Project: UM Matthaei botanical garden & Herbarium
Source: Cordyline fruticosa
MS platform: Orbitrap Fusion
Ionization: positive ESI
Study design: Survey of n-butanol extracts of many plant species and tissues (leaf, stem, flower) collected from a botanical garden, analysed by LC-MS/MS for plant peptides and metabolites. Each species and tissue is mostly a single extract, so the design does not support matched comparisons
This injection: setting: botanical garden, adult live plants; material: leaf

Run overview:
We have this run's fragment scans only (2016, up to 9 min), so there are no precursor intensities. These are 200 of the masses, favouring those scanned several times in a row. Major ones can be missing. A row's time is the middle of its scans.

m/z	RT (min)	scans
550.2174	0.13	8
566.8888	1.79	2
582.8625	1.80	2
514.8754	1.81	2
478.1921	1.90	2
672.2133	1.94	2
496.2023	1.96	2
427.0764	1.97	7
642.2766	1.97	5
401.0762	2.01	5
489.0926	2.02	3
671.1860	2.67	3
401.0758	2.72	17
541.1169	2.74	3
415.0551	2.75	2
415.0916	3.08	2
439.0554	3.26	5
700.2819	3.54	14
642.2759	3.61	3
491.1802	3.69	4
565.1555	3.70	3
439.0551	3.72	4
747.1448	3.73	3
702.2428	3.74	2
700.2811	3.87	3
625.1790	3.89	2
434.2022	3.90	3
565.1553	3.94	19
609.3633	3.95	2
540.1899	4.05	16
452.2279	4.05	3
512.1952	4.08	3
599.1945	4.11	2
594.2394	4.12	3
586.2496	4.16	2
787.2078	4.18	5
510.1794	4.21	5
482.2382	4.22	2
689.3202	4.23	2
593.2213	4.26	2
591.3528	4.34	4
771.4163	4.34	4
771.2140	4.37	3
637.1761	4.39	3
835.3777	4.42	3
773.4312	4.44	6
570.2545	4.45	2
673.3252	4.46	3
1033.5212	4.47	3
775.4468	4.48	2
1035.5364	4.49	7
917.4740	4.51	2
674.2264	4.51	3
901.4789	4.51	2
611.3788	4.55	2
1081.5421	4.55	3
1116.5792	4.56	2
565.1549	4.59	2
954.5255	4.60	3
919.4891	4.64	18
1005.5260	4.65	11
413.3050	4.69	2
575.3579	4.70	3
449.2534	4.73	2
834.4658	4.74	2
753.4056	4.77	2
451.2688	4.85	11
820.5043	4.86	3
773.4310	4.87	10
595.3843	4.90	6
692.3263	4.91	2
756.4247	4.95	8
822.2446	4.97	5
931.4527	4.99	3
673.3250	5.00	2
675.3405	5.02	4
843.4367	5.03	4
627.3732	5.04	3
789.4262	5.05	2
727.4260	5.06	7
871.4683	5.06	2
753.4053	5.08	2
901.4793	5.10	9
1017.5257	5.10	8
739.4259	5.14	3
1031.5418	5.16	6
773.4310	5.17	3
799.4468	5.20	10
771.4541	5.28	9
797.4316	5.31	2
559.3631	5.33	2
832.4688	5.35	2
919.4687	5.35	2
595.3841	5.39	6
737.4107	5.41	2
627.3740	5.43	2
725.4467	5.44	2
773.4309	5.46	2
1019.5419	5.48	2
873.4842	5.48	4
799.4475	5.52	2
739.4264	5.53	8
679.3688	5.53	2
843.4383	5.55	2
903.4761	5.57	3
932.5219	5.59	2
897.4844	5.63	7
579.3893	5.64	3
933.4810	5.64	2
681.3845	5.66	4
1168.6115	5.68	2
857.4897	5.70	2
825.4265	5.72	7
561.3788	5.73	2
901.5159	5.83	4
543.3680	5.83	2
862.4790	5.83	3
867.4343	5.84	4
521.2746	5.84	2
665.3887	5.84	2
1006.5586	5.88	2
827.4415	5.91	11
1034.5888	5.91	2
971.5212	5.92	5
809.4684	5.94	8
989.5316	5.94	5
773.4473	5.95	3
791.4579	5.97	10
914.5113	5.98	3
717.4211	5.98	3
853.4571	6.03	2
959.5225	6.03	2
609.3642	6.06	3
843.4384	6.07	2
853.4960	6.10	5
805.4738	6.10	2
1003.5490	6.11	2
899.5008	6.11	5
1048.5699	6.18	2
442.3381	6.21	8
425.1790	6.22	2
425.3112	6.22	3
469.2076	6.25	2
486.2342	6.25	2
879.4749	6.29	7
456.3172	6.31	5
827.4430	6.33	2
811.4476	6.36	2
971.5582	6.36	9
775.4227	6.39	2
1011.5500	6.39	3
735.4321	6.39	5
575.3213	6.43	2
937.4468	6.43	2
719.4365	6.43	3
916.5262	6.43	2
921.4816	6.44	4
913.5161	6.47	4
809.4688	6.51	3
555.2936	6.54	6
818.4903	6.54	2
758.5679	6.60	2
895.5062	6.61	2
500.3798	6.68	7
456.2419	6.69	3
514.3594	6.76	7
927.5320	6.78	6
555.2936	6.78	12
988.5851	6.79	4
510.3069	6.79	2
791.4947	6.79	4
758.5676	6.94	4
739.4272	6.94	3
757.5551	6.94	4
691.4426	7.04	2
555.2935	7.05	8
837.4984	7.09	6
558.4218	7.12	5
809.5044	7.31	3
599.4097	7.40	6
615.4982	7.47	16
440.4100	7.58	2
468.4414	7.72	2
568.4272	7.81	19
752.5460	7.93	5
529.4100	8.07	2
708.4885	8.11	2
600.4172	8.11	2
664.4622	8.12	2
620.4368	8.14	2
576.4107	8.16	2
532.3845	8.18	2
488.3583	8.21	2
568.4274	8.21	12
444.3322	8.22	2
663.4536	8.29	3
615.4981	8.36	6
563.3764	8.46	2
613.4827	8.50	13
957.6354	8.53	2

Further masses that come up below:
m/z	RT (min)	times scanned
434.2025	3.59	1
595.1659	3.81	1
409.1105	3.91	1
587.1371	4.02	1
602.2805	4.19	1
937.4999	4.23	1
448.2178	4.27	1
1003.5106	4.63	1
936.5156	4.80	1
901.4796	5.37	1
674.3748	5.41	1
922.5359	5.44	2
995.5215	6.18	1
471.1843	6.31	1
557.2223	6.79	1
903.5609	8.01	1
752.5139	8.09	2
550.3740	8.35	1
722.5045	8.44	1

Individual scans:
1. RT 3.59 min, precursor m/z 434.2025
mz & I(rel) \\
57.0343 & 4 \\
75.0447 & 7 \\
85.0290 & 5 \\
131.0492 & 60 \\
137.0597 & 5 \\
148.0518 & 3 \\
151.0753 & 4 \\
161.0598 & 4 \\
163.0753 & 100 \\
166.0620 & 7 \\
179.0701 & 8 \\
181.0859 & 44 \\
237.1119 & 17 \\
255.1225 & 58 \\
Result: [M+NH4]+ of C19H28O10; a weak lead is COc1cc(C=CCO)ccc1OC(CO)COC1OC(CO)C(O)C(O)C1O or something close to it.
Fragment ions: 57.0343 C3H5O+; 75.0447 C3H7O2+; 85.0290 C4H5O2+; 131.0492 C9H7O+; 137.0597 C8H9O2+; 151.0753 C9H11O2+; 161.0598 C10H9O2+; 163.0753 C10H11O2+; 179.0701 C10H11O3+; 181.0859 C10H13O3+; 237.1119 C13H17O4+; 255.1225 C13H19O5+
Ranked candidates for C19H28O10 [M+NH4]+: COc1cc(C=CCO)ccc1OC(CO)COC1OC(CO)C(O)C(O)C1O 28%; COc1cc(C=CCOC(CO)COC2OC(CO)C(O)C(O)C2O)ccc1O 13%; not listed 59%

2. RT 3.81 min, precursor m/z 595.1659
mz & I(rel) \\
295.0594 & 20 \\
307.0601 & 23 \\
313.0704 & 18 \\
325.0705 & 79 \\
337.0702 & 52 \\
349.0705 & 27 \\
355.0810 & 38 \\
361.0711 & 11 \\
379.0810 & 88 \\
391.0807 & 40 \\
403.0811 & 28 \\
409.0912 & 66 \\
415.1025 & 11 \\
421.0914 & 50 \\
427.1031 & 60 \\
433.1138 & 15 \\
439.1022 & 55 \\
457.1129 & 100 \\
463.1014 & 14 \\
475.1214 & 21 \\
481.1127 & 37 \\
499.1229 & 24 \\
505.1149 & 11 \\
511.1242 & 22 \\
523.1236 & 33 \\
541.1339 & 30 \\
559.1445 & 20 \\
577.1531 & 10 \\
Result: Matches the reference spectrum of Vicenin 2. Formula C27H30O15, ion [M+H]+, structure O=c1cc(-c2ccc(O)cc2)oc2c(C3OC(CO)C(O)C(O)C3O)c(O)c(C3OC(CO)C(O)C(O)C3O)c(O)c12. Isomers are not excluded. Belongs to Phenylpropanoids and polyketides / Flavonoids.
Fragment ions: 295.0594 C17H11O5+; 307.0601 C18H11O5+; 313.0704 C17H13O6+; 325.0705 C18H13O6+; 337.0702 C19H13O6+; 355.0810 C19H15O7+; 427.1031 C22H19O9+; 457.1129 C23H21O10+; 463.1014 C25H19O9+; 481.1127 C25H21O10+; 499.1229 C25H23O11+; 505.1149 C27H21O10+; 511.1242 C26H23O11+; 523.1236 C27H23O11+; 541.1339 C27H25O12+ loss of 3 H2O; 559.1445 C27H27O13+ loss of 2 H2O

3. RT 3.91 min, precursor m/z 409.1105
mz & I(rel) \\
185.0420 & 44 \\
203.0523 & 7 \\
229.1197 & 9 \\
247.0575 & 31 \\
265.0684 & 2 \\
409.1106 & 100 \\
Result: [M+Na]+ of C17H22O10; a weak lead is Sinapoylhexoside, COc1cc(C=CC(=O)OC2OC(CO)C(O)C(O)C2O)cc(OC)c1O or something close to it.
Fragment ions: 185.0420 C6H10NaO5+; 203.0523 C6H12NaO6+; 229.1197 C13H18NaO2+; 247.0575 C11H12NaO5+; 409.1106 C17H22NaO10+ precursor
Ranked candidates for C17H22O10 [M+Na]+: Sinapoylhexoside, COc1cc(C=CC(=O)OC2OC(CO)C(O)C(O)C2O)cc(OC)c1O 12%; Sinapic acid O-glucoside, COc1cc(C=CC(=O)O)cc(OC)c1OC1OC(CO)C(O)C(O)C1O 7%; not listed 81%

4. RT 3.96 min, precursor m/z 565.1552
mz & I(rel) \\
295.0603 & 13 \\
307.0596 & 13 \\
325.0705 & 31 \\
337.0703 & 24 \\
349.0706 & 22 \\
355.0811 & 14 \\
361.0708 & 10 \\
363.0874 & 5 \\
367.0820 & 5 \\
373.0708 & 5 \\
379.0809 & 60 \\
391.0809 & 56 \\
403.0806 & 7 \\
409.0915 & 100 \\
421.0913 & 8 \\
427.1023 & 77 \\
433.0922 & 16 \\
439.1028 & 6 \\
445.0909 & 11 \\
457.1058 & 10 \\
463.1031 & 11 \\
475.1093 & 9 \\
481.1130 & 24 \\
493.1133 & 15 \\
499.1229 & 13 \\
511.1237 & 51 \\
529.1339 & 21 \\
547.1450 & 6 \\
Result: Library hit: Isoschaftoside; C26H28O14; [M+H]+; O=c1cc(-c2ccc(O)cc2)oc2c(C3OC(CO)C(O)C(O)C3O)c(O)c(C3OCC(O)C(O)C3O)c(O)c12. The spectrum does not separate it from Schaftoside (O=c1cc(-c2ccc(O)cc2)oc2c(C3OCC(O)C(O)C3O)c(O)c(C3OC(CO)C(O)C(O)C3O)c(O)c12). (Phenylpropanoids and polyketides > Flavonoids).
Fragment ions: 295.0603 C17H11O5+; 307.0596 C18H11O5+; 325.0705 C18H13O6+; 337.0703 C19H13O6+; 355.0811 C19H15O7+; 367.0820 C20H15O7+; 403.0806 C23H15O7+; 421.0913 C23H17O8+; 427.1023 C22H19O9+; 433.0922 C24H17O8+; 439.1028 C23H19O9+; 445.0909 C25H17O8+; 463.1031 C25H19O9+; 475.1093 C19H23O14+ loss of C7H6; 481.1130 C25H21O10+; 493.1133 C26H21O10+; 499.1229 C25H23O11+; 511.1237 C26H23O11+ loss of 3 H2O; 529.1339 C26H25O12+ loss of 2 H2O

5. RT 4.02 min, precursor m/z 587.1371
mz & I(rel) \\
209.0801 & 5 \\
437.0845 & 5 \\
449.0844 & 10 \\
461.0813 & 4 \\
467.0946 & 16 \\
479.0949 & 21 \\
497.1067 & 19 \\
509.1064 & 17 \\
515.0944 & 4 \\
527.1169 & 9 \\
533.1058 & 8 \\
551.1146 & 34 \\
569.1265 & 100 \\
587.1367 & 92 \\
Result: [M+Na]+ of C26H28O14. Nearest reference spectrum Schaftoside, C1(O)COC(c2c(O)c(C3OC(CO)C(O)C(O)C3O)c(O)c3c(=O)cc(-c4ccc(O)cc4)oc23)C(O)C1O; the fit is partial, so an isomer is as likely. Ambiguous: Isoschaftoside (O=c1cc(-c2ccc(O)cc2)oc2c(C3OC(CO)C(O)C(O)C3O)c(O)c(C3OCC(O)C(O)C3O)c(O)c12) fits too. Compound class: Phenylpropanoids and polyketides / Flavonoids.
Fragment ions: 437.0845 C21H18NaO9+; 449.0844 C22H18NaO9+; 467.0946 C22H20NaO10+; 479.0949 C23H20NaO10+; 527.1169 C24H24NaO12+ loss of C2H4O2; 569.1265 C26H26NaO13+ loss of H2O; 587.1367 C26H28NaO14+ precursor

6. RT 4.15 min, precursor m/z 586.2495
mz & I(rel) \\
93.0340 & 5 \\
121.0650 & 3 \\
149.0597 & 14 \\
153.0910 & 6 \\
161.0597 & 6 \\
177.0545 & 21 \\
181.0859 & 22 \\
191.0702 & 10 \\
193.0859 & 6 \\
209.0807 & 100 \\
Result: [M+NH4]+ of C27H36O13; a weak lead is Citrusin B, COc1cc(C(O)C(CO)Oc2c(OC)cc(C=CCO)cc2OC)ccc1OC1OC(CO)C(O)C(O)C1O or something close to it.
Fragment ions: 93.0340 C6H5O+; 149.0597 C9H9O2+; 153.0910 C9H13O2+; 161.0597 C10H9O2+; 177.0545 C10H9O3+; 181.0859 C10H13O3+; 191.0702 C11H11O3+; 193.0859 C11H13O3+; 209.0807 C11H13O4+
Ranked candidates for C27H36O13 [M+NH4]+: Citrusin B, COc1cc(C(O)C(CO)Oc2c(OC)cc(C=CCO)cc2OC)ccc1OC1OC(CO)C(O)C(O)C1O 30%; Guaiacylglycerol beta-sinapyl ether 7-O-glucoside, COc1cc(C(OC2OC(CO)C(O)C(O)C2O)C(CO)Oc2c(OC)cc(C=CCO)cc2OC)ccc1O 11%; COc1cc(C(O)C(CO)Oc2c(OC)cc(C=CCOC3OC(CO)C(O)C(O)C3O)cc2OC)ccc1O 3%; not listed 56%

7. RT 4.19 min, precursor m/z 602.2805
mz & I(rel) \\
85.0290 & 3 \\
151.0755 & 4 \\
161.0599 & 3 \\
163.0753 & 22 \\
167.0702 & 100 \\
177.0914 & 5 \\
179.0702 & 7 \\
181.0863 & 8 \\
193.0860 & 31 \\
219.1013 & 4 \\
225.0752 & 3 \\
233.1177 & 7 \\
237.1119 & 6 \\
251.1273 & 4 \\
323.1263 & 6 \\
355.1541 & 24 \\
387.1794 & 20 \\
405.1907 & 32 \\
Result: [M+NH4]+ of C28H40O13; a weak lead is COc1cc(CC(CO)C(COC2OC(CO)C(O)C(O)C2O)Cc2cc(OC)c(O)c(OC)c2)cc(OC)c1O or something close to it. Class: Lignan glycosides.
Fragment ions: 163.0753 C10H11O2+; 167.0702 C9H11O3+; 177.0914 C11H13O2+; 179.0702 C10H11O3+; 181.0863 C10H13O3+; 193.0860 C11H13O3+; 233.1177 C14H17O3+; 237.1119 C13H17O4+; 405.1907 C22H29O7+
Ranked candidates for C28H40O13 [M+NH4]+: COc1cc(CC(CO)C(COC2OC(CO)C(O)C(O)C2O)Cc2cc(OC)c(O)c(OC)c2)cc(OC)c1O 23%; COCC(Cc1cc(OC)c(O)c(OC)c1)C(COC1OC(CO)C(O)C(O)C1O)Cc1cc(O)c(O)c(OC)c1 4%; COc1cc(CC(CO)C(CO)Cc2cc(OC)c(OC3OC(CO)C(O)C(O)C3O)c(OC)c2)cc(OC)c1O 3%; not listed 70%

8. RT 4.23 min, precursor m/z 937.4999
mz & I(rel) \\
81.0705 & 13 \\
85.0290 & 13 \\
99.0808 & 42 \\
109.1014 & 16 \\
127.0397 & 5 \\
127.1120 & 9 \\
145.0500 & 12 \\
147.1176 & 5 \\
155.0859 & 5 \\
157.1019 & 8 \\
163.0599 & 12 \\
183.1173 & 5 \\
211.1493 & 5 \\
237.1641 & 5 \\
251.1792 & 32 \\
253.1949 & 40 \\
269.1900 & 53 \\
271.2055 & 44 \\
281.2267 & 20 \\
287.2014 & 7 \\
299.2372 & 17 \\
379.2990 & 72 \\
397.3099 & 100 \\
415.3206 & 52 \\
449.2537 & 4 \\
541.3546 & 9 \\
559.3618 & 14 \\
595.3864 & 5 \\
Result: [M+H]+ of C45H76O20; a weak lead is Macrostemonoside J, CC(CCC1(O)OC2CC3C4CCC5CC(OC6OC(CO)C(O)C(O)C6OC6OC(CO)C(O)C(O)C6O)C(O)CC5(C)C4CCC3(C)C2C1C)COC1OC(CO)C(O)C(O)C1O or something close to it. Class: Steroids and steroid derivatives.
Fragment ions: 81.0705 C6H9+; 85.0290 C4H5O2+; 99.0808 C6H11O+; 109.1014 C8H13+; 127.1120 C8H15O+; 145.0500 C6H9O4+; 147.1176 C11H15+; 155.0859 C12H11+; 157.1019 C12H13+; 163.0599 C6H11O5+; 183.1173 C14H15+; 211.1493 C16H19+; 237.1641 C18H21+; 251.1792 C19H23+; 253.1949 C19H25+; 269.1900 C19H25O+; 271.2055 C19H27O+; 281.2267 C21H29+; 287.2014 C19H27O2+; 299.2372 C21H31O+; 379.2990 C27H39O+; 397.3099 C27H41O2+; 415.3206 C27H43O3+; 449.2537 C25H37O7+; 559.3618 C33H51O7+; 595.3864 C33H55O9+
Ranked candidates for C45H76O20 [M+H]+: Macrostemonoside J, CC(CCC1(O)OC2CC3C4CCC5CC(OC6OC(CO)C(O)C(O)C6OC6OC(CO)C(O)C(O)C6O)C(O)CC5(C)C4CCC3(C)C2C1C)COC1OC(CO)C(O)C(O)C1O 10%; CC(CCC1(O)OC2CC3C4CCC5CC(OC6OC(C(O)CO)C(O)C6OC6OC(CO)C(O)C(O)C6O)C(O)CC5(C)C4CCC3(C)C2C1C)COC1OC(C(O)CO)C(O)C1O 7%; CC(CCC1(O)OC2CC3C4CCC5CC(OC6OC(CO)C(O)C(O)C6OC6OC(CO)C(O)C(O)C6O)CCC5(C)C4CC(O)C3(C)C2C1C)COC1OC(CO)C(O)C(O)C1O 3%; not listed 80%

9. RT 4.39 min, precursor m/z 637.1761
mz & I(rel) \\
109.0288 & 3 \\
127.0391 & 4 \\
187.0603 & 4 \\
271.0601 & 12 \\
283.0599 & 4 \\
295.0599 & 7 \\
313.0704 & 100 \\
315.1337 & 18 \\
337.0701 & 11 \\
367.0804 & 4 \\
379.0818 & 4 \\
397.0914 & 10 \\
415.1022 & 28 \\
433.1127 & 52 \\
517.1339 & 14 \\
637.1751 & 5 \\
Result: [M+H]+ of C29H32O16; a weak lead is CC(=O)OCC1OC(OC2C(c3c(O)cc(O)c4c(=O)cc(-c5ccc(O)cc5)oc34)OC(CO)C(O)C2O)C(O)C(O)C1O or something close to it.
Fragment ions: 271.0601 C15H11O5+; 283.0599 C16H11O5+; 295.0599 C17H11O5+; 313.0704 C17H13O6+; 337.0701 C19H13O6+; 397.0914 C21H17O8+; 415.1022 C21H19O9+; 433.1127 C21H21O10+; 517.1339 C25H25O12+; 637.1751 C29H33O16+ precursor
Ranked candidates for C29H32O16 [M+H]+: CC(=O)OCC1OC(OC2C(c3c(O)cc(O)c4c(=O)cc(-c5ccc(O)cc5)oc34)OC(CO)C(O)C2O)C(O)C(O)C1O 18%; not listed 82%

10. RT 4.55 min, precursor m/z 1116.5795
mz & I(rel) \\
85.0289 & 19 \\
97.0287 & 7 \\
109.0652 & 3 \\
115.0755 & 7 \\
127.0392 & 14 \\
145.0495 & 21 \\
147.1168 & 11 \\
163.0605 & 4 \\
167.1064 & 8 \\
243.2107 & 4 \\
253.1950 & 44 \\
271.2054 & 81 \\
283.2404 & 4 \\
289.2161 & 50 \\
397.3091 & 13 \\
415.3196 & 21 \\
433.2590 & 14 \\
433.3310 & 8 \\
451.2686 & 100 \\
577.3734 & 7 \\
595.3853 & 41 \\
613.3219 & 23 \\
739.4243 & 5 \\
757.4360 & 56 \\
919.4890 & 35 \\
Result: [M+NH4]+ of C51H86O25; a weak lead is CC(CCC1(O)OC2CC3C4CCC5CC(OC6OC(CO)C(OC7OC(CO)C(O)C(O)C7OC7OC(CO)C(O)C(O)C7O)C(O)C6O)C(O)CC5(C)C4CCC3(C)C2C1C)COC1OC(CO)C(O)C(O)C1O or something close to it. Class: Steroids and steroid derivatives.
Fragment ions: 85.0289 C4H5O2+; 97.0287 C5H5O2+; 115.0755 C6H11O2+; 145.0495 C6H9O4+; 147.1168 C11H15+; 167.1064 C10H15O2+; 253.1950 C19H25+; 271.2054 C19H27O+; 289.2161 C19H29O2+; 397.3091 C27H41O2+; 415.3196 C27H43O3+; 433.2590 C25H37O6+; 433.3310 C27H45O4+; 451.2686 C25H39O7+; 739.4243 C39H63O13+; 757.4360 C39H65O14+; 919.4890 C45H75O19+

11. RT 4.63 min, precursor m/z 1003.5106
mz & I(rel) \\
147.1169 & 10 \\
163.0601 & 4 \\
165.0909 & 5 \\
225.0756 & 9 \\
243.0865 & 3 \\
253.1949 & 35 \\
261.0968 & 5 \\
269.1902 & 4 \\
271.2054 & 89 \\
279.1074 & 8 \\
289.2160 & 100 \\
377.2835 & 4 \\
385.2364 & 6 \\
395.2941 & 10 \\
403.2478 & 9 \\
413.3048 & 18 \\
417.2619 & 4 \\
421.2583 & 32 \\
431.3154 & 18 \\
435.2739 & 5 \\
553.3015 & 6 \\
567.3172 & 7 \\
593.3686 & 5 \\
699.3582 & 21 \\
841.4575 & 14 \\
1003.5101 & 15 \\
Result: [M+H-H2O]+ of C49H80O22; probably CC(CCC1(O)OC2CC3C4CC=C5CC(O)CC(OC6OCC(O)C(OC7OCC(O)C(O)C7O)C6OC6OC(C)C(O)C(O)C6O)C5(C)C4CCC3(C)C2C1C)COC1OC(CO)C(O)C(O)C1O or a near isomer. Class: Steroids and steroid derivatives.
Fragment ions: 147.1169 C11H15+; 163.0601 C6H11O5+; 165.0909 C10H13O2+; 225.0756 C11H13O5+; 253.1949 C19H25+; 261.0968 C11H17O7+; 271.2054 C19H27O+; 279.1074 C11H19O8+; 289.2160 C19H29O2+; 377.2835 C27H37O+; 385.2364 C24H33O4+; 395.2941 C27H39O2+; 403.2478 C24H35O5+; 413.3048 C27H41O3+; 421.2583 C24H37O6+; 431.3154 C27H43O4+; 435.2739 C25H39O6+; 553.3015 C29H45O10+; 567.3172 C30H47O10+; 593.3686 C33H53O9+; 699.3582 C35H55O14+; 841.4575 C43H69O16+; 1003.5101 C49H79O21+ precursor

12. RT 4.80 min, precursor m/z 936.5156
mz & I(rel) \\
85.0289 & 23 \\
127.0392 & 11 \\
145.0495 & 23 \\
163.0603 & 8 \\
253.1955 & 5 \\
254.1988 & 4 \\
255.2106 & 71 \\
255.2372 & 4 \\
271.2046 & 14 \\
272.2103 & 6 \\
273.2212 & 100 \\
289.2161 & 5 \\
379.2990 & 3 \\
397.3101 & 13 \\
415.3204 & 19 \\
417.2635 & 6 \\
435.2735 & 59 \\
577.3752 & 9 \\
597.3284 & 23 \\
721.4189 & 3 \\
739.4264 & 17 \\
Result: [M+NH4]+ of C45H74O19; a weak lead is C=C(CCC1(O)OC2CC3C4CCC5CC(OC6OC(CO)C(O)C(O)C6OC6OC(CO)C(O)C(O)C6O)CCC5(C)C4CCC3(C)C2C1C)COC1OC(CO)C(O)C(O)C1O or something close to it. Class: Steroids and steroid derivatives.
Fragment ions: 85.0289 C4H5O2+; 145.0495 C6H9O4+; 163.0603 C6H11O5+; 253.1955 C19H25+; 255.2106 C19H27+; 271.2046 C19H27O+; 273.2212 C19H29O+; 289.2161 C19H29O2+; 397.3101 C27H41O2+; 415.3204 C27H43O3+; 417.2635 C25H37O5+; 435.2735 C25H39O6+; 577.3752 C33H53O8+; 597.3284 C31H49O11+; 739.4264 C39H63O13+

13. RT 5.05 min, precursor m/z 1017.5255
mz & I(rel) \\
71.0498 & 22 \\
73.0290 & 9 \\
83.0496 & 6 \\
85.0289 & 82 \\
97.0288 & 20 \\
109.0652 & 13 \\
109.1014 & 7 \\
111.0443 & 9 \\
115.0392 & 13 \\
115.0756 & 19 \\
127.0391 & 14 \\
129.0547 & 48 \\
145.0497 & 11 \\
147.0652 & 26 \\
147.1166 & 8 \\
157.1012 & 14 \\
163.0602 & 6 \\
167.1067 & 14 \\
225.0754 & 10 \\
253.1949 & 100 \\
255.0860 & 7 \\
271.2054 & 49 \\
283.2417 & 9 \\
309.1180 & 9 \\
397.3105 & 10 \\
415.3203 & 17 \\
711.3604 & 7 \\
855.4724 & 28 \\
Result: [M+H-H2O]+ of C50H82O22; a weak lead is coreajaponins A, CC(CCC1(O)OC2CC3C4CC=C5CC(OC6OC(CO)C(OC7OCC(O)C(O)C7O)C(O)C6OC6OC(C)C(O)C(O)C6O)CCC5(C)C4CCC3(C)C2C1C)COC1OC(CO)C(O)C(O)C1O or something close to it. Class: Steroids and steroid derivatives.
Fragment ions: 71.0498 C4H7O+; 73.0290 C3H5O2+; 83.0496 C5H7O+; 85.0289 C4H5O2+; 97.0288 C5H5O2+; 109.0652 C7H9O+; 109.1014 C8H13+; 111.0443 C6H7O2+; 115.0392 C5H7O3+; 115.0756 C6H11O2+; 129.0547 C6H9O3+; 145.0497 C6H9O4+; 147.0652 C6H11O4+; 147.1166 C11H15+; 157.1012 C12H13+; 163.0602 C6H11O5+; 167.1067 C10H15O2+; 225.0754 C11H13O5+; 253.1949 C19H25+; 255.0860 C12H15O6+; 271.2054 C19H27O+; 283.2417 C21H31+; 309.1180 C12H21O9+; 397.3105 C27H41O2+; 415.3203 C27H43O3+; 711.3604 C36H55O14+; 855.4724 C44H71O16+

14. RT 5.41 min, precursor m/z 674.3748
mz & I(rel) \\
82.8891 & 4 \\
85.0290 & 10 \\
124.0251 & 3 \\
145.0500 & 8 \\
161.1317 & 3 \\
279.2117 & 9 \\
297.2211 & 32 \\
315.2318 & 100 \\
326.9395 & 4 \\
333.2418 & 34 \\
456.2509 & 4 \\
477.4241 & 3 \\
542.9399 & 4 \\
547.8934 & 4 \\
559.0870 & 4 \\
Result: [M+NH4]+ of C33H52O13; a weak lead is Carumbelloside I, CC(=O)C1CCC2(O)C3CC=C4CC(OC5OC(COC6OC(CO)C(O)C(O)C6O)C(O)C(O)C5O)CCC4(C)C3CCC12C or something close to it. Class: Steroids and steroid derivatives.
Fragment ions: 85.0290 C4H5O2+; 145.0500 C6H9O4+; 279.2117 C21H27+; 297.2211 C21H29O+; 315.2318 C21H31O2+; 333.2418 C21H33O3+
Ranked candidates for C33H52O13 [M+NH4]+: Carumbelloside I, CC(=O)C1CCC2(O)C3CC=C4CC(OC5OC(COC6OC(CO)C(O)C(O)C6O)C(O)C(O)C5O)CCC4(C)C3CCC12C 17%; CC(=O)C1CCC2(O)C3CC=C4CC(OC5OC(CO)C(OC6OC(CO)C(O)C(O)C6O)C(O)C5O)CCC4(C)C3CCC12C 16%; not listed 67%

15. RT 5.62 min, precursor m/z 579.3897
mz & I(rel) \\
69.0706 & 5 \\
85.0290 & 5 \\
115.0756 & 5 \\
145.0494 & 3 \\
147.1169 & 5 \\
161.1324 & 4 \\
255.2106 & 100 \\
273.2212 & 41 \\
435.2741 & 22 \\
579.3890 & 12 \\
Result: Neutral formula C33H54O8 ([M+H]+); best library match Timosaponin a1, SMILES CC1CCC2(OC1)OC1CC3C4CCC5CC(OC6OC(CO)C(O)C(O)C6O)CCC5(C)C4CCC3(C)C1C2C. No standard was run, so an isomer is possible. (Lipids and lipid-like molecules / Steroids and steroid derivatives).
Fragment ions: 69.0706 C5H9+; 85.0290 C4H5O2+; 115.0756 C6H11O2+; 145.0494 C6H9O4+; 147.1169 C11H15+; 255.2106 C19H27+; 273.2212 C19H29O+; 435.2741 C25H39O6+; 579.3890 C33H55O8+ precursor

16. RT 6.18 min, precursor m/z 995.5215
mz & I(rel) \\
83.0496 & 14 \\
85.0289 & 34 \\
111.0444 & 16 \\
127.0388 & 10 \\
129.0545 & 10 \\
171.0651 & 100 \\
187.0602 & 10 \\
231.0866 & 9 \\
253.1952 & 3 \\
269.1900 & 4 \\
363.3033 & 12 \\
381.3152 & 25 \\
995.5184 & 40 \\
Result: [M+H-2H2O]+ of C51H82O21; a weak lead is Chonglou Saponin VII, CC1CCC2(OC1)OC1CC3C4CC=C5CC(OC6OC(CO)C(OC7OC(C)C(OC8OC(C)C(O)C(O)C8O)C(O)C7O)C(O)C6OC6OC(C)C(O)C(O)C6O)CCC5(C)C4CCC3(C)C1(O)C2C or something close to it.
Fragment ions: 83.0496 C5H7O+; 85.0289 C4H5O2+; 111.0444 C6H7O2+; 129.0545 C6H9O3+; 171.0651 C8H11O4+; 187.0602 C8H11O5+; 231.0866 C10H15O6+; 363.3033 C27H39+; 381.3152 C27H41O+; 995.5184 C51H79O19+ precursor

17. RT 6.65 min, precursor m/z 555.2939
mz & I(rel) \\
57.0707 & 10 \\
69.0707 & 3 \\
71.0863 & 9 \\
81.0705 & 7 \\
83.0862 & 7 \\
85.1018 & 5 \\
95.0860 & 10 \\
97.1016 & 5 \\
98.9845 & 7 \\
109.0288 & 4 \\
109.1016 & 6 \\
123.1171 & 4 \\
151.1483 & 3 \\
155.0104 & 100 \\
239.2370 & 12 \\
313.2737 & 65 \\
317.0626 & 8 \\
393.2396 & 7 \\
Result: A weak lead: LPI 16:0, C25H49O12P, [M+H-H2O]+.
Fragment ions: 57.0707 C4H9+; 71.0863 C5H11+; 81.0705 C6H9+; 83.0862 C6H11+; 85.1018 C6H13+; 95.0860 C7H11+; 97.1016 C7H13+; 98.9845 H4O4P+; 109.0288 C6H5O2+; 109.1016 C8H13+; 123.1171 C9H15+; 155.0104 C3H8O5P+; 239.2370 C16H31O+; 313.2737 C19H37O3+; 317.0626 C9H18O10P+; 393.2396 C19H38O6P+

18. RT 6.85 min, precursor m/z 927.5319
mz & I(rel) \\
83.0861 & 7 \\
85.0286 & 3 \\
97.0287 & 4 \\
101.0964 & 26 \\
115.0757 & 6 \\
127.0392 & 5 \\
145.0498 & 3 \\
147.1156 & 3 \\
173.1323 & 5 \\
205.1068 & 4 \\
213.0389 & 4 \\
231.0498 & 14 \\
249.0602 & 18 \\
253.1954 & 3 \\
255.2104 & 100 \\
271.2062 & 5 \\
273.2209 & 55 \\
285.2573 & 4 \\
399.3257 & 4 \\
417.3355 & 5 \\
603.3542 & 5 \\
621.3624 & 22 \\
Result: [M+H]+ of C48H78O17; probably CC1OC(OC2C(OC3C(OC4CCC5(C)C(CCC6(C)C5CC=C5C7CC(C)(C)CC(O)C7(C)CCC56C)C4(C)C)OC(C(=O)O)C(O)C3O)OC(CO)C(O)C2O)C(O)C(O)C1O or a near isomer. This scan alone may not settle the call.
Fragment ions: 83.0861 C6H11+; 101.0964 C6H13O+; 115.0757 C6H11O2+; 173.1323 C13H17+; 213.0389 C9H9O6+; 231.0498 C9H11O7+; 249.0602 C9H13O8+; 255.2104 C19H27+; 271.2062 C19H27O+; 273.2209 C19H29O+; 399.3257 C27H43O2+; 417.3355 C27H45O3+; 603.3542 C34H51O9+; 621.3624 C34H53O10+
Ranked candidates for C48H78O17 [M+H]+: CC1OC(OC2C(OC3C(OC4CCC5(C)C(CCC6(C)C5CC=C5C7CC(C)(C)CC(O)C7(C)CCC56C)C4(C)C)OC(C(=O)O)C(O)C3O)OC(CO)C(O)C2O)C(O)C(O)C1O 21%; not listed 79%

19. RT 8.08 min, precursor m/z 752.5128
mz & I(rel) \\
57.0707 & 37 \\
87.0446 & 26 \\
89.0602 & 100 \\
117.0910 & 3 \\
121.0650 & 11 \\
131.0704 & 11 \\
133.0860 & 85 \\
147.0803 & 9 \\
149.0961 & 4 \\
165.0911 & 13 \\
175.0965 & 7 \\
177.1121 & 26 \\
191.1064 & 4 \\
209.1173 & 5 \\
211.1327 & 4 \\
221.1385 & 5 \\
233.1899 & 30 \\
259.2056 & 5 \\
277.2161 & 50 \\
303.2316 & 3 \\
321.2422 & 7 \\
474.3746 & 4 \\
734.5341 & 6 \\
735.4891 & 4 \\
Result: [M+NH4]+ of C38H70O13, probably CC(C)(C)CC(C)(C)c1ccc(OCCOCCOCCOCCOCCOCCOCCOCCOCCOCCOCCOCCO)cc1. Class: Benzene and substituted derivatives.
Fragment ions: 57.0707 C4H9+ (piece *C(C)(C)C); 87.0446 C4H7O2+; 89.0602 C4H9O2+ (piece *CCOCCO); 121.0650 C8H9O+; 131.0704 C6H11O3+; 133.0860 C6H13O3+ (piece *CCOCCOCCO); 147.0803 C10H11O+; 149.0961 C10H13O+; 165.0911 C10H13O2+; 175.0965 C8H15O4+; 177.1121 C8H17O4+ (piece *CCOCCOCCOCCO); 191.1064 C12H15O2+; 209.1173 C12H17O3+; 221.1385 C10H21O5+ (piece *CCOCCOCCOCCOCCO); 233.1899 C16H25O+ (piece *CCOc1ccc(C(C)(C)CC(C)(C)C)cc1); 259.2056 C18H27O+; 277.2161 C18H29O2+ (piece *CCOCCOc1ccc(C(C)(C)CC(C)(C)C)cc1); 321.2422 C20H33O3+ (piece *CCOCCOCCOc1ccc(C(C)(C)CC(C)(C)C)cc1); 735.4891 C38H71O13+ loss of NH3
Ranked candidates for C38H70O13 [M+NH4]+: CC(C)(C)CC(C)(C)c1ccc(OCCOCCOCCOCCOCCOCCOCCOCCOCCOCCOCCOCCO)cc1 74%; CCCCCCCCc1ccc(OCCOCCOCCOCCOCCOCCOCCOCCOCCOCCOCCOCCO)cc1 4%; not listed 22%

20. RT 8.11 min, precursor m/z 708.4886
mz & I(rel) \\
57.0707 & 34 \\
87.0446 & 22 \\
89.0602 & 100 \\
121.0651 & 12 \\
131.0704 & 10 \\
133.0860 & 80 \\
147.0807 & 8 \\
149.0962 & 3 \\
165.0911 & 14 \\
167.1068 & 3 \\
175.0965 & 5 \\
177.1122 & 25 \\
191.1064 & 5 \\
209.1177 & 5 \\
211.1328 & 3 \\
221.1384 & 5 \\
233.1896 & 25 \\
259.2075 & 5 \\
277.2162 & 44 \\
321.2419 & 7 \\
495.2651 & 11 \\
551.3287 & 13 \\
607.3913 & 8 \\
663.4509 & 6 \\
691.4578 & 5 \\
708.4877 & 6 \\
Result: [M+NH4]+ of C36H66O12, probably Octoxynol-11, CC(C)(C)CC(C)(C)c1ccc(OCCOCCOCCOCCOCCOCCOCCOCCOCCOCCOCCO)cc1. Class: Benzene and substituted derivatives.
Fragment ions: 57.0707 C4H9+ (piece *C(C)(C)C); 87.0446 C4H7O2+; 89.0602 C4H9O2+ (piece *CCOCCO); 121.0651 C8H9O+; 131.0704 C6H11O3+; 133.0860 C6H13O3+ (piece *CCOCCOCCO); 147.0807 C10H11O+; 165.0911 C10H13O2+; 175.0965 C8H15O4+; 177.1122 C8H17O4+ (piece *CCOCCOCCOCCO); 191.1064 C12H15O2+; 209.1177 C12H17O3+; 221.1384 C10H21O5+ (piece *CCOCCOCCOCCOCCO); 233.1896 C16H25O+ (piece *CCOc1ccc(C(C)(C)CC(C)(C)C)cc1); 277.2162 C18H29O2+ (piece *CCOCCOc1ccc(C(C)(C)CC(C)(C)C)cc1); 321.2419 C20H33O3+ (piece *CCOCCOCCOc1ccc(C(C)(C)CC(C)(C)C)cc1); 708.4877 C36H70NO12+ precursor
Ranked candidates for C36H66O12 [M+NH4]+: Octoxynol-11, CC(C)(C)CC(C)(C)c1ccc(OCCOCCOCCOCCOCCOCCOCCOCCOCCOCCOCCO)cc1 74%; CCCCCCCCc1ccc(OCCOCCOCCOCCOCCOCCOCCOCCOCCOCCOCCO)cc1 3%; not listed 23%

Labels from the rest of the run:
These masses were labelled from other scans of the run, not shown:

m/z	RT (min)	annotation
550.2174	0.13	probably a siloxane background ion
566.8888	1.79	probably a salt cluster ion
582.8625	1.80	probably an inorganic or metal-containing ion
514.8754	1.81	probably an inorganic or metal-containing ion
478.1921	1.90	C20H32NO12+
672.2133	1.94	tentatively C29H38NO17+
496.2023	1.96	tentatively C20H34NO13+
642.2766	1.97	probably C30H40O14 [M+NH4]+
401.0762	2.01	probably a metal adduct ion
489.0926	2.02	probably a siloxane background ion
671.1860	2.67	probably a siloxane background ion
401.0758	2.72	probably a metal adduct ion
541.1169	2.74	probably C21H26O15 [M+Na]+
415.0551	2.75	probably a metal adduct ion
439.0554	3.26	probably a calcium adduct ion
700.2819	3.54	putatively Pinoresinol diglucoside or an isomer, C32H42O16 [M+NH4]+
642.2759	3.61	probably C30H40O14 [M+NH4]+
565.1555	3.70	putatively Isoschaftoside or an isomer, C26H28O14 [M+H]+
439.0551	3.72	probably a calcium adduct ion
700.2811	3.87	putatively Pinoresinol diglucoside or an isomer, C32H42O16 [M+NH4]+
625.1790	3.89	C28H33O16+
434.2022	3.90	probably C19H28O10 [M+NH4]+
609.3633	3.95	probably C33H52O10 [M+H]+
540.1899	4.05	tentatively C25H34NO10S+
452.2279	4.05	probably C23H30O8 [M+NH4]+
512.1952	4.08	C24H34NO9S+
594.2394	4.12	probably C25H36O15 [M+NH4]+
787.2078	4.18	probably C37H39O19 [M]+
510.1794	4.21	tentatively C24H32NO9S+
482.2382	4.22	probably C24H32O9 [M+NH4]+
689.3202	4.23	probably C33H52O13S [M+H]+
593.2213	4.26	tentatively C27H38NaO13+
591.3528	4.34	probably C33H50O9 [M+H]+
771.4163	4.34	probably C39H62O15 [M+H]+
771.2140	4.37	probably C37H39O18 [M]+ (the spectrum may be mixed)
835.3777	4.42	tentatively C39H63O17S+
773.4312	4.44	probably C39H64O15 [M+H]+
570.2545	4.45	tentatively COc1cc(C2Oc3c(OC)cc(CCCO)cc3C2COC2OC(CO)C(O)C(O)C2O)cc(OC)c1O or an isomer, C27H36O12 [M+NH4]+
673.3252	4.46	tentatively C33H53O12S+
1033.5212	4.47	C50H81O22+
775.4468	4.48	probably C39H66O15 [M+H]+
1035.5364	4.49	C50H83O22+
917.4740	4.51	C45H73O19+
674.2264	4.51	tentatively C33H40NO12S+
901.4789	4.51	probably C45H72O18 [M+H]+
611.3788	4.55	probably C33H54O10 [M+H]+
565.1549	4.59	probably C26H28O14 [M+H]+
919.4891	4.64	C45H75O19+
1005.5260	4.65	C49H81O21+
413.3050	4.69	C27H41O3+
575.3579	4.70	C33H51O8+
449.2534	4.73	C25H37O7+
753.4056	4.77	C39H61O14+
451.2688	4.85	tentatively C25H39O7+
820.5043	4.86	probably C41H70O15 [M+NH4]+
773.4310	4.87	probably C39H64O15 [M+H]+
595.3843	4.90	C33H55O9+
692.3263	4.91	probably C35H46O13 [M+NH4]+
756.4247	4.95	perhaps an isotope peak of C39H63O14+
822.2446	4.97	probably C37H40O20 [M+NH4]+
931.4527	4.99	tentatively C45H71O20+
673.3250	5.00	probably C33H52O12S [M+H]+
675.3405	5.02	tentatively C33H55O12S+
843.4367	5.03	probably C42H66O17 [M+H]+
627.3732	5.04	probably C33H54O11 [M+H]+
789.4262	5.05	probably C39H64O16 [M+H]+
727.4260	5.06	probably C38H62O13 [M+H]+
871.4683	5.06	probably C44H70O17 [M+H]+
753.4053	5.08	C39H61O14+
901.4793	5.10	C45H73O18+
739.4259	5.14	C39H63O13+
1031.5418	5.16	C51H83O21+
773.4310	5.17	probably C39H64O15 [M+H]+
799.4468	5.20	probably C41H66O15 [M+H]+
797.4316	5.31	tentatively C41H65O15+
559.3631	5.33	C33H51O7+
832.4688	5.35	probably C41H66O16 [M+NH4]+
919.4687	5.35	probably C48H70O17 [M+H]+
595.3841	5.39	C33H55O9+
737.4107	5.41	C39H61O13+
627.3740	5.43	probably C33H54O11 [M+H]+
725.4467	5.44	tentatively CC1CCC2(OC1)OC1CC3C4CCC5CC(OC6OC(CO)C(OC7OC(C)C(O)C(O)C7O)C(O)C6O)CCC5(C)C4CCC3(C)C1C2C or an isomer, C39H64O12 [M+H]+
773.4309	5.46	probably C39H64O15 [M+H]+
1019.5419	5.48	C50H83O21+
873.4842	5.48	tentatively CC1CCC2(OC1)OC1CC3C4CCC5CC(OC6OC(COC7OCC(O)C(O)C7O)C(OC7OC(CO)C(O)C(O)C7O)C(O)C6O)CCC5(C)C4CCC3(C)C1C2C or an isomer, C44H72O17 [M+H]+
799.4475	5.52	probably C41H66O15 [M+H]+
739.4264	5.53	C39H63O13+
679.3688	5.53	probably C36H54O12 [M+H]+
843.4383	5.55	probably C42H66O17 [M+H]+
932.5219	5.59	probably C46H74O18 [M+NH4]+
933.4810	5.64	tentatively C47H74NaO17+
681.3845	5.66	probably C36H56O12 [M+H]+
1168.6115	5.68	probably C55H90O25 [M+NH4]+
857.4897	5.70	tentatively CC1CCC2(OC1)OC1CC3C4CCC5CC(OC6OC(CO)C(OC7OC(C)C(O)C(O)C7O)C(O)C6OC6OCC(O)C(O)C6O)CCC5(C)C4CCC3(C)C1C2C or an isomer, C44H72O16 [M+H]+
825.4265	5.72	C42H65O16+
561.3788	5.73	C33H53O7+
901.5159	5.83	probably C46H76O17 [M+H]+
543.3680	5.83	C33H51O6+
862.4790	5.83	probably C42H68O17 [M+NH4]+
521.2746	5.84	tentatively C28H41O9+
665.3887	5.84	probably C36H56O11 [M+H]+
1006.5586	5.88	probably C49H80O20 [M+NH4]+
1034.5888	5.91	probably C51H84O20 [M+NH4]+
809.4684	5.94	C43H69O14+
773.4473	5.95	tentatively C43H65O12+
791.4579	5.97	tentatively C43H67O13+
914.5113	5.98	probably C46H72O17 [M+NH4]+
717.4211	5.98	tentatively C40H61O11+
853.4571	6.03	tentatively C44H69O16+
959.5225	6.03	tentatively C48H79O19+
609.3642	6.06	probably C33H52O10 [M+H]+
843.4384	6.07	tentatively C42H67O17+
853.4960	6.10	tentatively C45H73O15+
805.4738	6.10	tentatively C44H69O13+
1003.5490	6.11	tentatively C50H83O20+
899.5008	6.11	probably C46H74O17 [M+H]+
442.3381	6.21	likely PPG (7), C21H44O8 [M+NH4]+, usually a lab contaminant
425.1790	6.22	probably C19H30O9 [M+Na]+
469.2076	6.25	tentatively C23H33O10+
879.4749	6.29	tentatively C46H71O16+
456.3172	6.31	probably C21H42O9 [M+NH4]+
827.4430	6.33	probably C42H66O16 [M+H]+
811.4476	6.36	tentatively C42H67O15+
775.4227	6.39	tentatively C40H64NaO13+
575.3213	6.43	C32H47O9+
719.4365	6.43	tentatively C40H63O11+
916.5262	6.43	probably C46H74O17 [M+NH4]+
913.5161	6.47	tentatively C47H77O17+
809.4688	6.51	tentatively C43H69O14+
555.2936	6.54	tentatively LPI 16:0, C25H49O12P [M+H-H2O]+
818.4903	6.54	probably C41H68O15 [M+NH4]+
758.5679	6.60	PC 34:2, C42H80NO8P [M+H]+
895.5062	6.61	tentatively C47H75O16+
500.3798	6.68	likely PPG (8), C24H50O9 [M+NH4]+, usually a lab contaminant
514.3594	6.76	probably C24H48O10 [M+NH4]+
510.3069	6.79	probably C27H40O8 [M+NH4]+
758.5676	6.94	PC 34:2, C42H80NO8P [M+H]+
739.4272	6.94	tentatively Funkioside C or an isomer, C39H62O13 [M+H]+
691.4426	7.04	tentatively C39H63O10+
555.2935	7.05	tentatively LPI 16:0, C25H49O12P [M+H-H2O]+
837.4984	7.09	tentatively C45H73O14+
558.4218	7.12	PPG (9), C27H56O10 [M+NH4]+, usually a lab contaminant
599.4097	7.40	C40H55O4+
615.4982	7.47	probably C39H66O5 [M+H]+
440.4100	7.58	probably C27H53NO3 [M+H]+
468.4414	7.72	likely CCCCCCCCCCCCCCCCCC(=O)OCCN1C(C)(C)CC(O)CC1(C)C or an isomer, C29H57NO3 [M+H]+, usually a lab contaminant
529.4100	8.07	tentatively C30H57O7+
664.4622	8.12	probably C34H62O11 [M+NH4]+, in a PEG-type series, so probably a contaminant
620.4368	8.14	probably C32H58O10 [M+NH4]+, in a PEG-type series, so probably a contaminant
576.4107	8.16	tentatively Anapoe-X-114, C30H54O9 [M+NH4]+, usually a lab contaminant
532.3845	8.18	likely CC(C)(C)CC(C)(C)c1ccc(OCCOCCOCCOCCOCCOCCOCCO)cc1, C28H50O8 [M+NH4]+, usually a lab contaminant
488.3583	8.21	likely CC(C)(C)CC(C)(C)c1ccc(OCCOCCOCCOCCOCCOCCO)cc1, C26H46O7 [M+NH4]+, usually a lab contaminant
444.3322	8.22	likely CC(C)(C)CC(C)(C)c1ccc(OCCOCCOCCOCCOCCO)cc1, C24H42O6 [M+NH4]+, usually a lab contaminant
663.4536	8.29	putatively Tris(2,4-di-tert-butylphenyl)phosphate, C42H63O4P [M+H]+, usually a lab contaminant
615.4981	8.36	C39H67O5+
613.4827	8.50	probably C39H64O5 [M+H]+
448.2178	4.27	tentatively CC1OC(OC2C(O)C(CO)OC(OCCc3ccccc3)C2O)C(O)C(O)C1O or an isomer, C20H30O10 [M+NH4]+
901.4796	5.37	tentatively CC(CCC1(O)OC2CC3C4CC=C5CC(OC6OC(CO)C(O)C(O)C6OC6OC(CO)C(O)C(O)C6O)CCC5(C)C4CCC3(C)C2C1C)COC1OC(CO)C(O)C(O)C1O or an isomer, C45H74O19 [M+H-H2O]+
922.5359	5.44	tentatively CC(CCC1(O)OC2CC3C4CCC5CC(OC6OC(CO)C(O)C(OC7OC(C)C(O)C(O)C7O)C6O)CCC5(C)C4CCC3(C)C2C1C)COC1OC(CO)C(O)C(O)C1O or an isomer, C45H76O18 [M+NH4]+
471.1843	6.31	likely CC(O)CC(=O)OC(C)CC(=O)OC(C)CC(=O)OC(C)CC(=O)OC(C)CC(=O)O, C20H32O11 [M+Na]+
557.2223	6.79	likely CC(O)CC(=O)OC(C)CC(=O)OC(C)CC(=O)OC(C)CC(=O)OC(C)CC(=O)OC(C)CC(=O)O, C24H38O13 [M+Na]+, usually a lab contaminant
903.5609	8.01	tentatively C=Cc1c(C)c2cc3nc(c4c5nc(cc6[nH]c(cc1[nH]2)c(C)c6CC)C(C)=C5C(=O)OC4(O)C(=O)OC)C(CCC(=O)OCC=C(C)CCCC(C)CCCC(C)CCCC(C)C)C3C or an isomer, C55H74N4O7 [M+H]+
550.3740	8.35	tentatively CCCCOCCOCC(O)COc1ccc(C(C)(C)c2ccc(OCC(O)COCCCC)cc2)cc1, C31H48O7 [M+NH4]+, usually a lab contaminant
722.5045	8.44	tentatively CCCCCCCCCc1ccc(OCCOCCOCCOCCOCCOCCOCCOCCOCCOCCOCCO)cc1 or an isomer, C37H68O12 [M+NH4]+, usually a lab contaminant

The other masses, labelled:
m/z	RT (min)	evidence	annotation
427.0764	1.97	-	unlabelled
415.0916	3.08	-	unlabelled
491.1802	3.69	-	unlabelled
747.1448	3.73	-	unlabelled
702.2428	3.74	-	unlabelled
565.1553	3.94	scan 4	putatively Isoschaftoside or an isomer, C26H28O14 [M+H]+
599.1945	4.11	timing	probably [M+Na]+ of the molecule that gives 594.2394 (C25H36O15)
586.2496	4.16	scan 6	tentatively Citrusin B or an isomer, C27H36O13 [M+NH4]+
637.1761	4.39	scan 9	tentatively CC(=O)OCC1OC(OC2C(c3c(O)cc(O)c4c(=O)cc(-c5ccc(O)cc5)oc34)OC(CO)C(O)C2O)C(O)C(O)C1O or an isomer, C29H32O16 [M+H]+
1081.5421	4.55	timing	probably [M+H-H2O]+ of the molecule that gives 1116.5792 (C51H86O25)
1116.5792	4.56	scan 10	tentatively CC(CCC1(O)OC2CC3C4CCC5CC(OC6OC(CO)C(OC7OC(CO)C(O)C(O)C7OC7OC(CO)C(O)C(O)C7O)C(O)C6O)C(O)CC5(C)C4CCC3(C)C2C1C)COC1OC(CO)C(O)C(O)C1O or an isomer, C51H86O25 [M+NH4]+
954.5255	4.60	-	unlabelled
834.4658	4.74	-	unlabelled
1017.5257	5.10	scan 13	tentatively coreajaponins A or an isomer, C50H82O22 [M+H-H2O]+
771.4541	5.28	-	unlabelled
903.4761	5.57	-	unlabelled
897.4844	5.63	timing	probably [M+H-H2O]+ of the molecule that gives 932.5219 (C46H74O18)
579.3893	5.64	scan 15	putatively Timosaponin a1 or an isomer, C33H54O8 [M+H]+
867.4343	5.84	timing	probably [M+Na]+ of the molecule that gives 862.4790 (C42H68O17)
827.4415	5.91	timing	probably [M+H-H2O]+ of the molecule that gives 862.4790 (C42H68O17)
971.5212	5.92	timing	probably [M+H-H2O]+ of the molecule that gives 1006.5586 (C49H80O20)
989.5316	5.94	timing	probably [M+H]+ of the molecule that gives 1006.5586 (C49H80O20)
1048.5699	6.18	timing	probably [M+NH4]+ of the molecule that gives 995.5215 (tentatively Chonglou Saponin VII or an isomer)
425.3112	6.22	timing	probably [M+H]+ of the molecule that gives 442.3381 (likely PPG (7)), usually a lab contaminant
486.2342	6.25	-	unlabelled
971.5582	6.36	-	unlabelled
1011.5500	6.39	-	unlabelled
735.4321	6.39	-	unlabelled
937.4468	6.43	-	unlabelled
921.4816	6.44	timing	probably [M+Na]+ of the molecule that gives 916.5262 (C46H74O17)
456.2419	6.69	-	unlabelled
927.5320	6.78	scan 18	likely CC1OC(OC2C(OC3C(OC4CCC5(C)C(CCC6(C)C5CC=C5C7CC(C)(C)CC(O)C7(C)CCC56C)C4(C)C)OC(C(=O)O)C(O)C3O)OC(CO)C(O)C2O)C(O)C(O)C1O or an isomer, C48H78O17 [M+H]+
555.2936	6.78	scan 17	tentatively LPI 16:0, C25H49O12P [M+H-H2O]+
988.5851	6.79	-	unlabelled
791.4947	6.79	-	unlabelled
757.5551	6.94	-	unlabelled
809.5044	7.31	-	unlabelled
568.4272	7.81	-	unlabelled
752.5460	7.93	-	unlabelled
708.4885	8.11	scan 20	likely Octoxynol-11, C36H66O12 [M+NH4]+, usually a lab contaminant
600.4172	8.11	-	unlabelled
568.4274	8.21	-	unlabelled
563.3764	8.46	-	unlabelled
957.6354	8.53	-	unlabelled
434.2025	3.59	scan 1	tentatively COc1cc(C=CCO)ccc1OC(CO)COC1OC(CO)C(O)C(O)C1O or an isomer, C19H28O10 [M+NH4]+
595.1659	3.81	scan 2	putatively Vicenin 2, C27H30O15 [M+H]+
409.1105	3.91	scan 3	tentatively Sinapoylhexoside or an isomer, C17H22O10 [M+Na]+
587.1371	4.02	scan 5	tentatively Schaftoside or an isomer, C26H28O14 [M+Na]+
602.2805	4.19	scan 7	tentatively COc1cc(CC(CO)C(COC2OC(CO)C(O)C(O)C2O)Cc2cc(OC)c(O)c(OC)c2)cc(OC)c1O or an isomer, C28H40O13 [M+NH4]+
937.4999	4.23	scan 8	tentatively Macrostemonoside J or an isomer, C45H76O20 [M+H]+
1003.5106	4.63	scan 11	likely CC(CCC1(O)OC2CC3C4CC=C5CC(O)CC(OC6OCC(O)C(OC7OCC(O)C(O)C7O)C6OC6OC(C)C(O)C(O)C6O)C5(C)C4CCC3(C)C2C1C)COC1OC(CO)C(O)C(O)C1O or an isomer, C49H80O22 [M+H-H2O]+
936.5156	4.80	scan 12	tentatively C=C(CCC1(O)OC2CC3C4CCC5CC(OC6OC(CO)C(O)C(O)C6OC6OC(CO)C(O)C(O)C6O)CCC5(C)C4CCC3(C)C2C1C)COC1OC(CO)C(O)C(O)C1O or an isomer, C45H74O19 [M+NH4]+
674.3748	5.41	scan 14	tentatively Carumbelloside I or an isomer, C33H52O13 [M+NH4]+
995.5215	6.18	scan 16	tentatively Chonglou Saponin VII or an isomer, C51H82O21 [M+H-2H2O]+
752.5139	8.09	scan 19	likely CC(C)(C)CC(C)(C)c1ccc(OCCOCCOCCOCCOCCOCCOCCOCCOCCOCCOCCOCCO)cc1, C38H70O13 [M+NH4]+, usually a lab contaminant

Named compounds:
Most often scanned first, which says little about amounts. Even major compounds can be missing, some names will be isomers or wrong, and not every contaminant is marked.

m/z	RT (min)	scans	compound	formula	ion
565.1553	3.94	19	putatively Isoschaftoside or an isomer	C26H28O14	[M+H]+
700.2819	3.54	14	putatively Pinoresinol diglucoside or an isomer	C32H42O16	[M+NH4]+
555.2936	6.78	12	tentatively LPI 16:0	C25H49O12P	[M+H-H2O]+
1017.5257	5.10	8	tentatively coreajaponins A or an isomer	C50H82O22	[M+H-H2O]+
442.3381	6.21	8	likely PPG (7), usually a lab contaminant	C21H44O8	[M+NH4]+
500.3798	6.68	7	likely PPG (8), usually a lab contaminant	C24H50O9	[M+NH4]+
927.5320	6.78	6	likely CC1OC(OC2C(OC3C(OC4CCC5(C)C(CCC6(C)C5CC=C5C7CC(C)(C)CC(O)C7(C)CCC56C)C4(C)C)OC(C(=O)O)C(O)C3O)OC(CO)C(O)C2O)C(O)C(O)C1O or an isomer	C48H78O17	[M+H]+
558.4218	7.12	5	PPG (9), usually a lab contaminant	C27H56O10	[M+NH4]+
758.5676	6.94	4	PC 34:2	C42H80NO8P	[M+H]+
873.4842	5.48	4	tentatively CC1CCC2(OC1)OC1CC3C4CCC5CC(OC6OC(COC7OCC(O)C(O)C7O)C(OC7OC(CO)C(O)C(O)C7O)C(O)C6O)CCC5(C)C4CCC3(C)C1C2C or an isomer	C44H72O17	[M+H]+
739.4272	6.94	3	tentatively Funkioside C or an isomer	C39H62O13	[M+H]+
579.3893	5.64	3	putatively Timosaponin a1 or an isomer	C33H54O8	[M+H]+
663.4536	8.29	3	putatively Tris(2,4-di-tert-butylphenyl)phosphate, usually a lab contaminant	C42H63O4P	[M+H]+
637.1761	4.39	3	tentatively CC(=O)OCC1OC(OC2C(c3c(O)cc(O)c4c(=O)cc(-c5ccc(O)cc5)oc34)OC(CO)C(O)C2O)C(O)C(O)C1O or an isomer	C29H32O16	[M+H]+
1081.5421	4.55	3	tentatively CC(CCC1(O)OC2CC3C4CCC5CC(OC6OC(CO)C(OC7OC(CO)C(O)C(O)C7OC7OC(CO)C(O)C(O)C7O)C(O)C6O)C(O)CC5(C)C4CCC3(C)C2C1C)COC1OC(CO)C(O)C(O)C1O or an isomer	C51H86O25	probably [M+H-H2O]+
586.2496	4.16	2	tentatively Citrusin B or an isomer	C27H36O13	[M+NH4]+
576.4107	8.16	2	tentatively Anapoe-X-114, usually a lab contaminant	C30H54O9	[M+NH4]+
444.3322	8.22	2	likely CC(C)(C)CC(C)(C)c1ccc(OCCOCCOCCOCCOCCO)cc1, usually a lab contaminant	C24H42O6	[M+NH4]+
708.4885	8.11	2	likely Octoxynol-11, usually a lab contaminant	C36H66O12	[M+NH4]+
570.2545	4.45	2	tentatively COc1cc(C2Oc3c(OC)cc(CCCO)cc3C2COC2OC(CO)C(O)C(O)C2O)cc(OC)c1O or an isomer	C27H36O12	[M+NH4]+
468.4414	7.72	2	likely CCCCCCCCCCCCCCCCCC(=O)OCCN1C(C)(C)CC(O)CC1(C)C or an isomer, usually a lab contaminant	C29H57NO3	[M+H]+
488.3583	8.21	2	likely CC(C)(C)CC(C)(C)c1ccc(OCCOCCOCCOCCOCCOCCO)cc1, usually a lab contaminant	C26H46O7	[M+NH4]+
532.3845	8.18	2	likely CC(C)(C)CC(C)(C)c1ccc(OCCOCCOCCOCCOCCOCCOCCO)cc1, usually a lab contaminant	C28H50O8	[M+NH4]+
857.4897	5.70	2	tentatively CC1CCC2(OC1)OC1CC3C4CCC5CC(OC6OC(CO)C(OC7OC(C)C(O)C(O)C7O)C(O)C6OC6OCC(O)C(O)C6O)CCC5(C)C4CCC3(C)C1C2C or an isomer	C44H72O16	[M+H]+
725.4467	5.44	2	tentatively CC1CCC2(OC1)OC1CC3C4CCC5CC(OC6OC(CO)C(OC7OC(C)C(O)C(O)C7O)C(O)C6O)CCC5(C)C4CCC3(C)C1C2C or an isomer	C39H64O12	[M+H]+
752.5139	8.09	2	likely CC(C)(C)CC(C)(C)c1ccc(OCCOCCOCCOCCOCCOCCOCCOCCOCCOCCOCCOCCO)cc1, usually a lab contaminant	C38H70O13	[M+NH4]+
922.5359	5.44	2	tentatively CC(CCC1(O)OC2CC3C4CCC5CC(OC6OC(CO)C(O)C(OC7OC(C)C(O)C(O)C7O)C6O)CCC5(C)C4CCC3(C)C2C1C)COC1OC(CO)C(O)C(O)C1O or an isomer	C45H76O18	[M+NH4]+
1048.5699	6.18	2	tentatively Chonglou Saponin VII or an isomer	C51H82O21	probably [M+NH4]+
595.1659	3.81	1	putatively Vicenin 2	C27H30O15	[M+H]+
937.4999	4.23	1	tentatively Macrostemonoside J or an isomer	C45H76O20	[M+H]+
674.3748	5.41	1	tentatively Carumbelloside I or an isomer	C33H52O13	[M+NH4]+
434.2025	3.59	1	tentatively COc1cc(C=CCO)ccc1OC(CO)COC1OC(CO)C(O)C(O)C1O or an isomer	C19H28O10	[M+NH4]+
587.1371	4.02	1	tentatively Schaftoside or an isomer	C26H28O14	[M+Na]+
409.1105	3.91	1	tentatively Sinapoylhexoside or an isomer	C17H22O10	[M+Na]+
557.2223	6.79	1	likely CC(O)CC(=O)OC(C)CC(=O)OC(C)CC(=O)OC(C)CC(=O)OC(C)CC(=O)OC(C)CC(=O)O, usually a lab contaminant	C24H38O13	[M+Na]+
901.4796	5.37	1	tentatively CC(CCC1(O)OC2CC3C4CC=C5CC(OC6OC(CO)C(O)C(O)C6OC6OC(CO)C(O)C(O)C6O)CCC5(C)C4CCC3(C)C2C1C)COC1OC(CO)C(O)C(O)C1O or an isomer	C45H74O19	[M+H-H2O]+
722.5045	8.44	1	tentatively CCCCCCCCCc1ccc(OCCOCCOCCOCCOCCOCCOCCOCCOCCOCCOCCO)cc1 or an isomer, usually a lab contaminant	C37H68O12	[M+NH4]+
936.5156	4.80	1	tentatively C=C(CCC1(O)OC2CC3C4CCC5CC(OC6OC(CO)C(O)C(O)C6OC6OC(CO)C(O)C(O)C6O)CCC5(C)C4CCC3(C)C2C1C)COC1OC(CO)C(O)C(O)C1O or an isomer	C45H74O19	[M+NH4]+
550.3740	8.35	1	tentatively CCCCOCCOCC(O)COc1ccc(C(C)(C)c2ccc(OCC(O)COCCCC)cc2)cc1, usually a lab contaminant	C31H48O7	[M+NH4]+
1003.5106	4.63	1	likely CC(CCC1(O)OC2CC3C4CC=C5CC(O)CC(OC6OCC(O)C(OC7OCC(O)C(O)C7O)C6OC6OC(C)C(O)C(O)C6O)C5(C)C4CCC3(C)C2C1C)COC1OC(CO)C(O)C(O)C1O or an isomer	C49H80O22	[M+H-H2O]+
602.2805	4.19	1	tentatively COc1cc(CC(CO)C(COC2OC(CO)C(O)C(O)C2O)Cc2cc(OC)c(O)c(OC)c2)cc(OC)c1O or an isomer	C28H40O13	[M+NH4]+
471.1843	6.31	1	likely CC(O)CC(=O)OC(C)CC(=O)OC(C)CC(=O)OC(C)CC(=O)OC(C)CC(=O)O	C20H32O11	[M+Na]+
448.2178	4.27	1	tentatively CC1OC(OC2C(O)C(CO)OC(OCCc3ccccc3)C2O)C(O)C(O)C1O or an isomer	C20H30O10	[M+NH4]+
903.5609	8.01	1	tentatively C=Cc1c(C)c2cc3nc(c4c5nc(cc6[nH]c(cc1[nH]2)c(C)c6CC)C(C)=C5C(=O)OC4(O)C(=O)OC)C(CCC(=O)OCC=C(C)CCCC(C)CCCC(C)CCCC(C)C)C3C or an isomer	C55H74N4O7	[M+H]+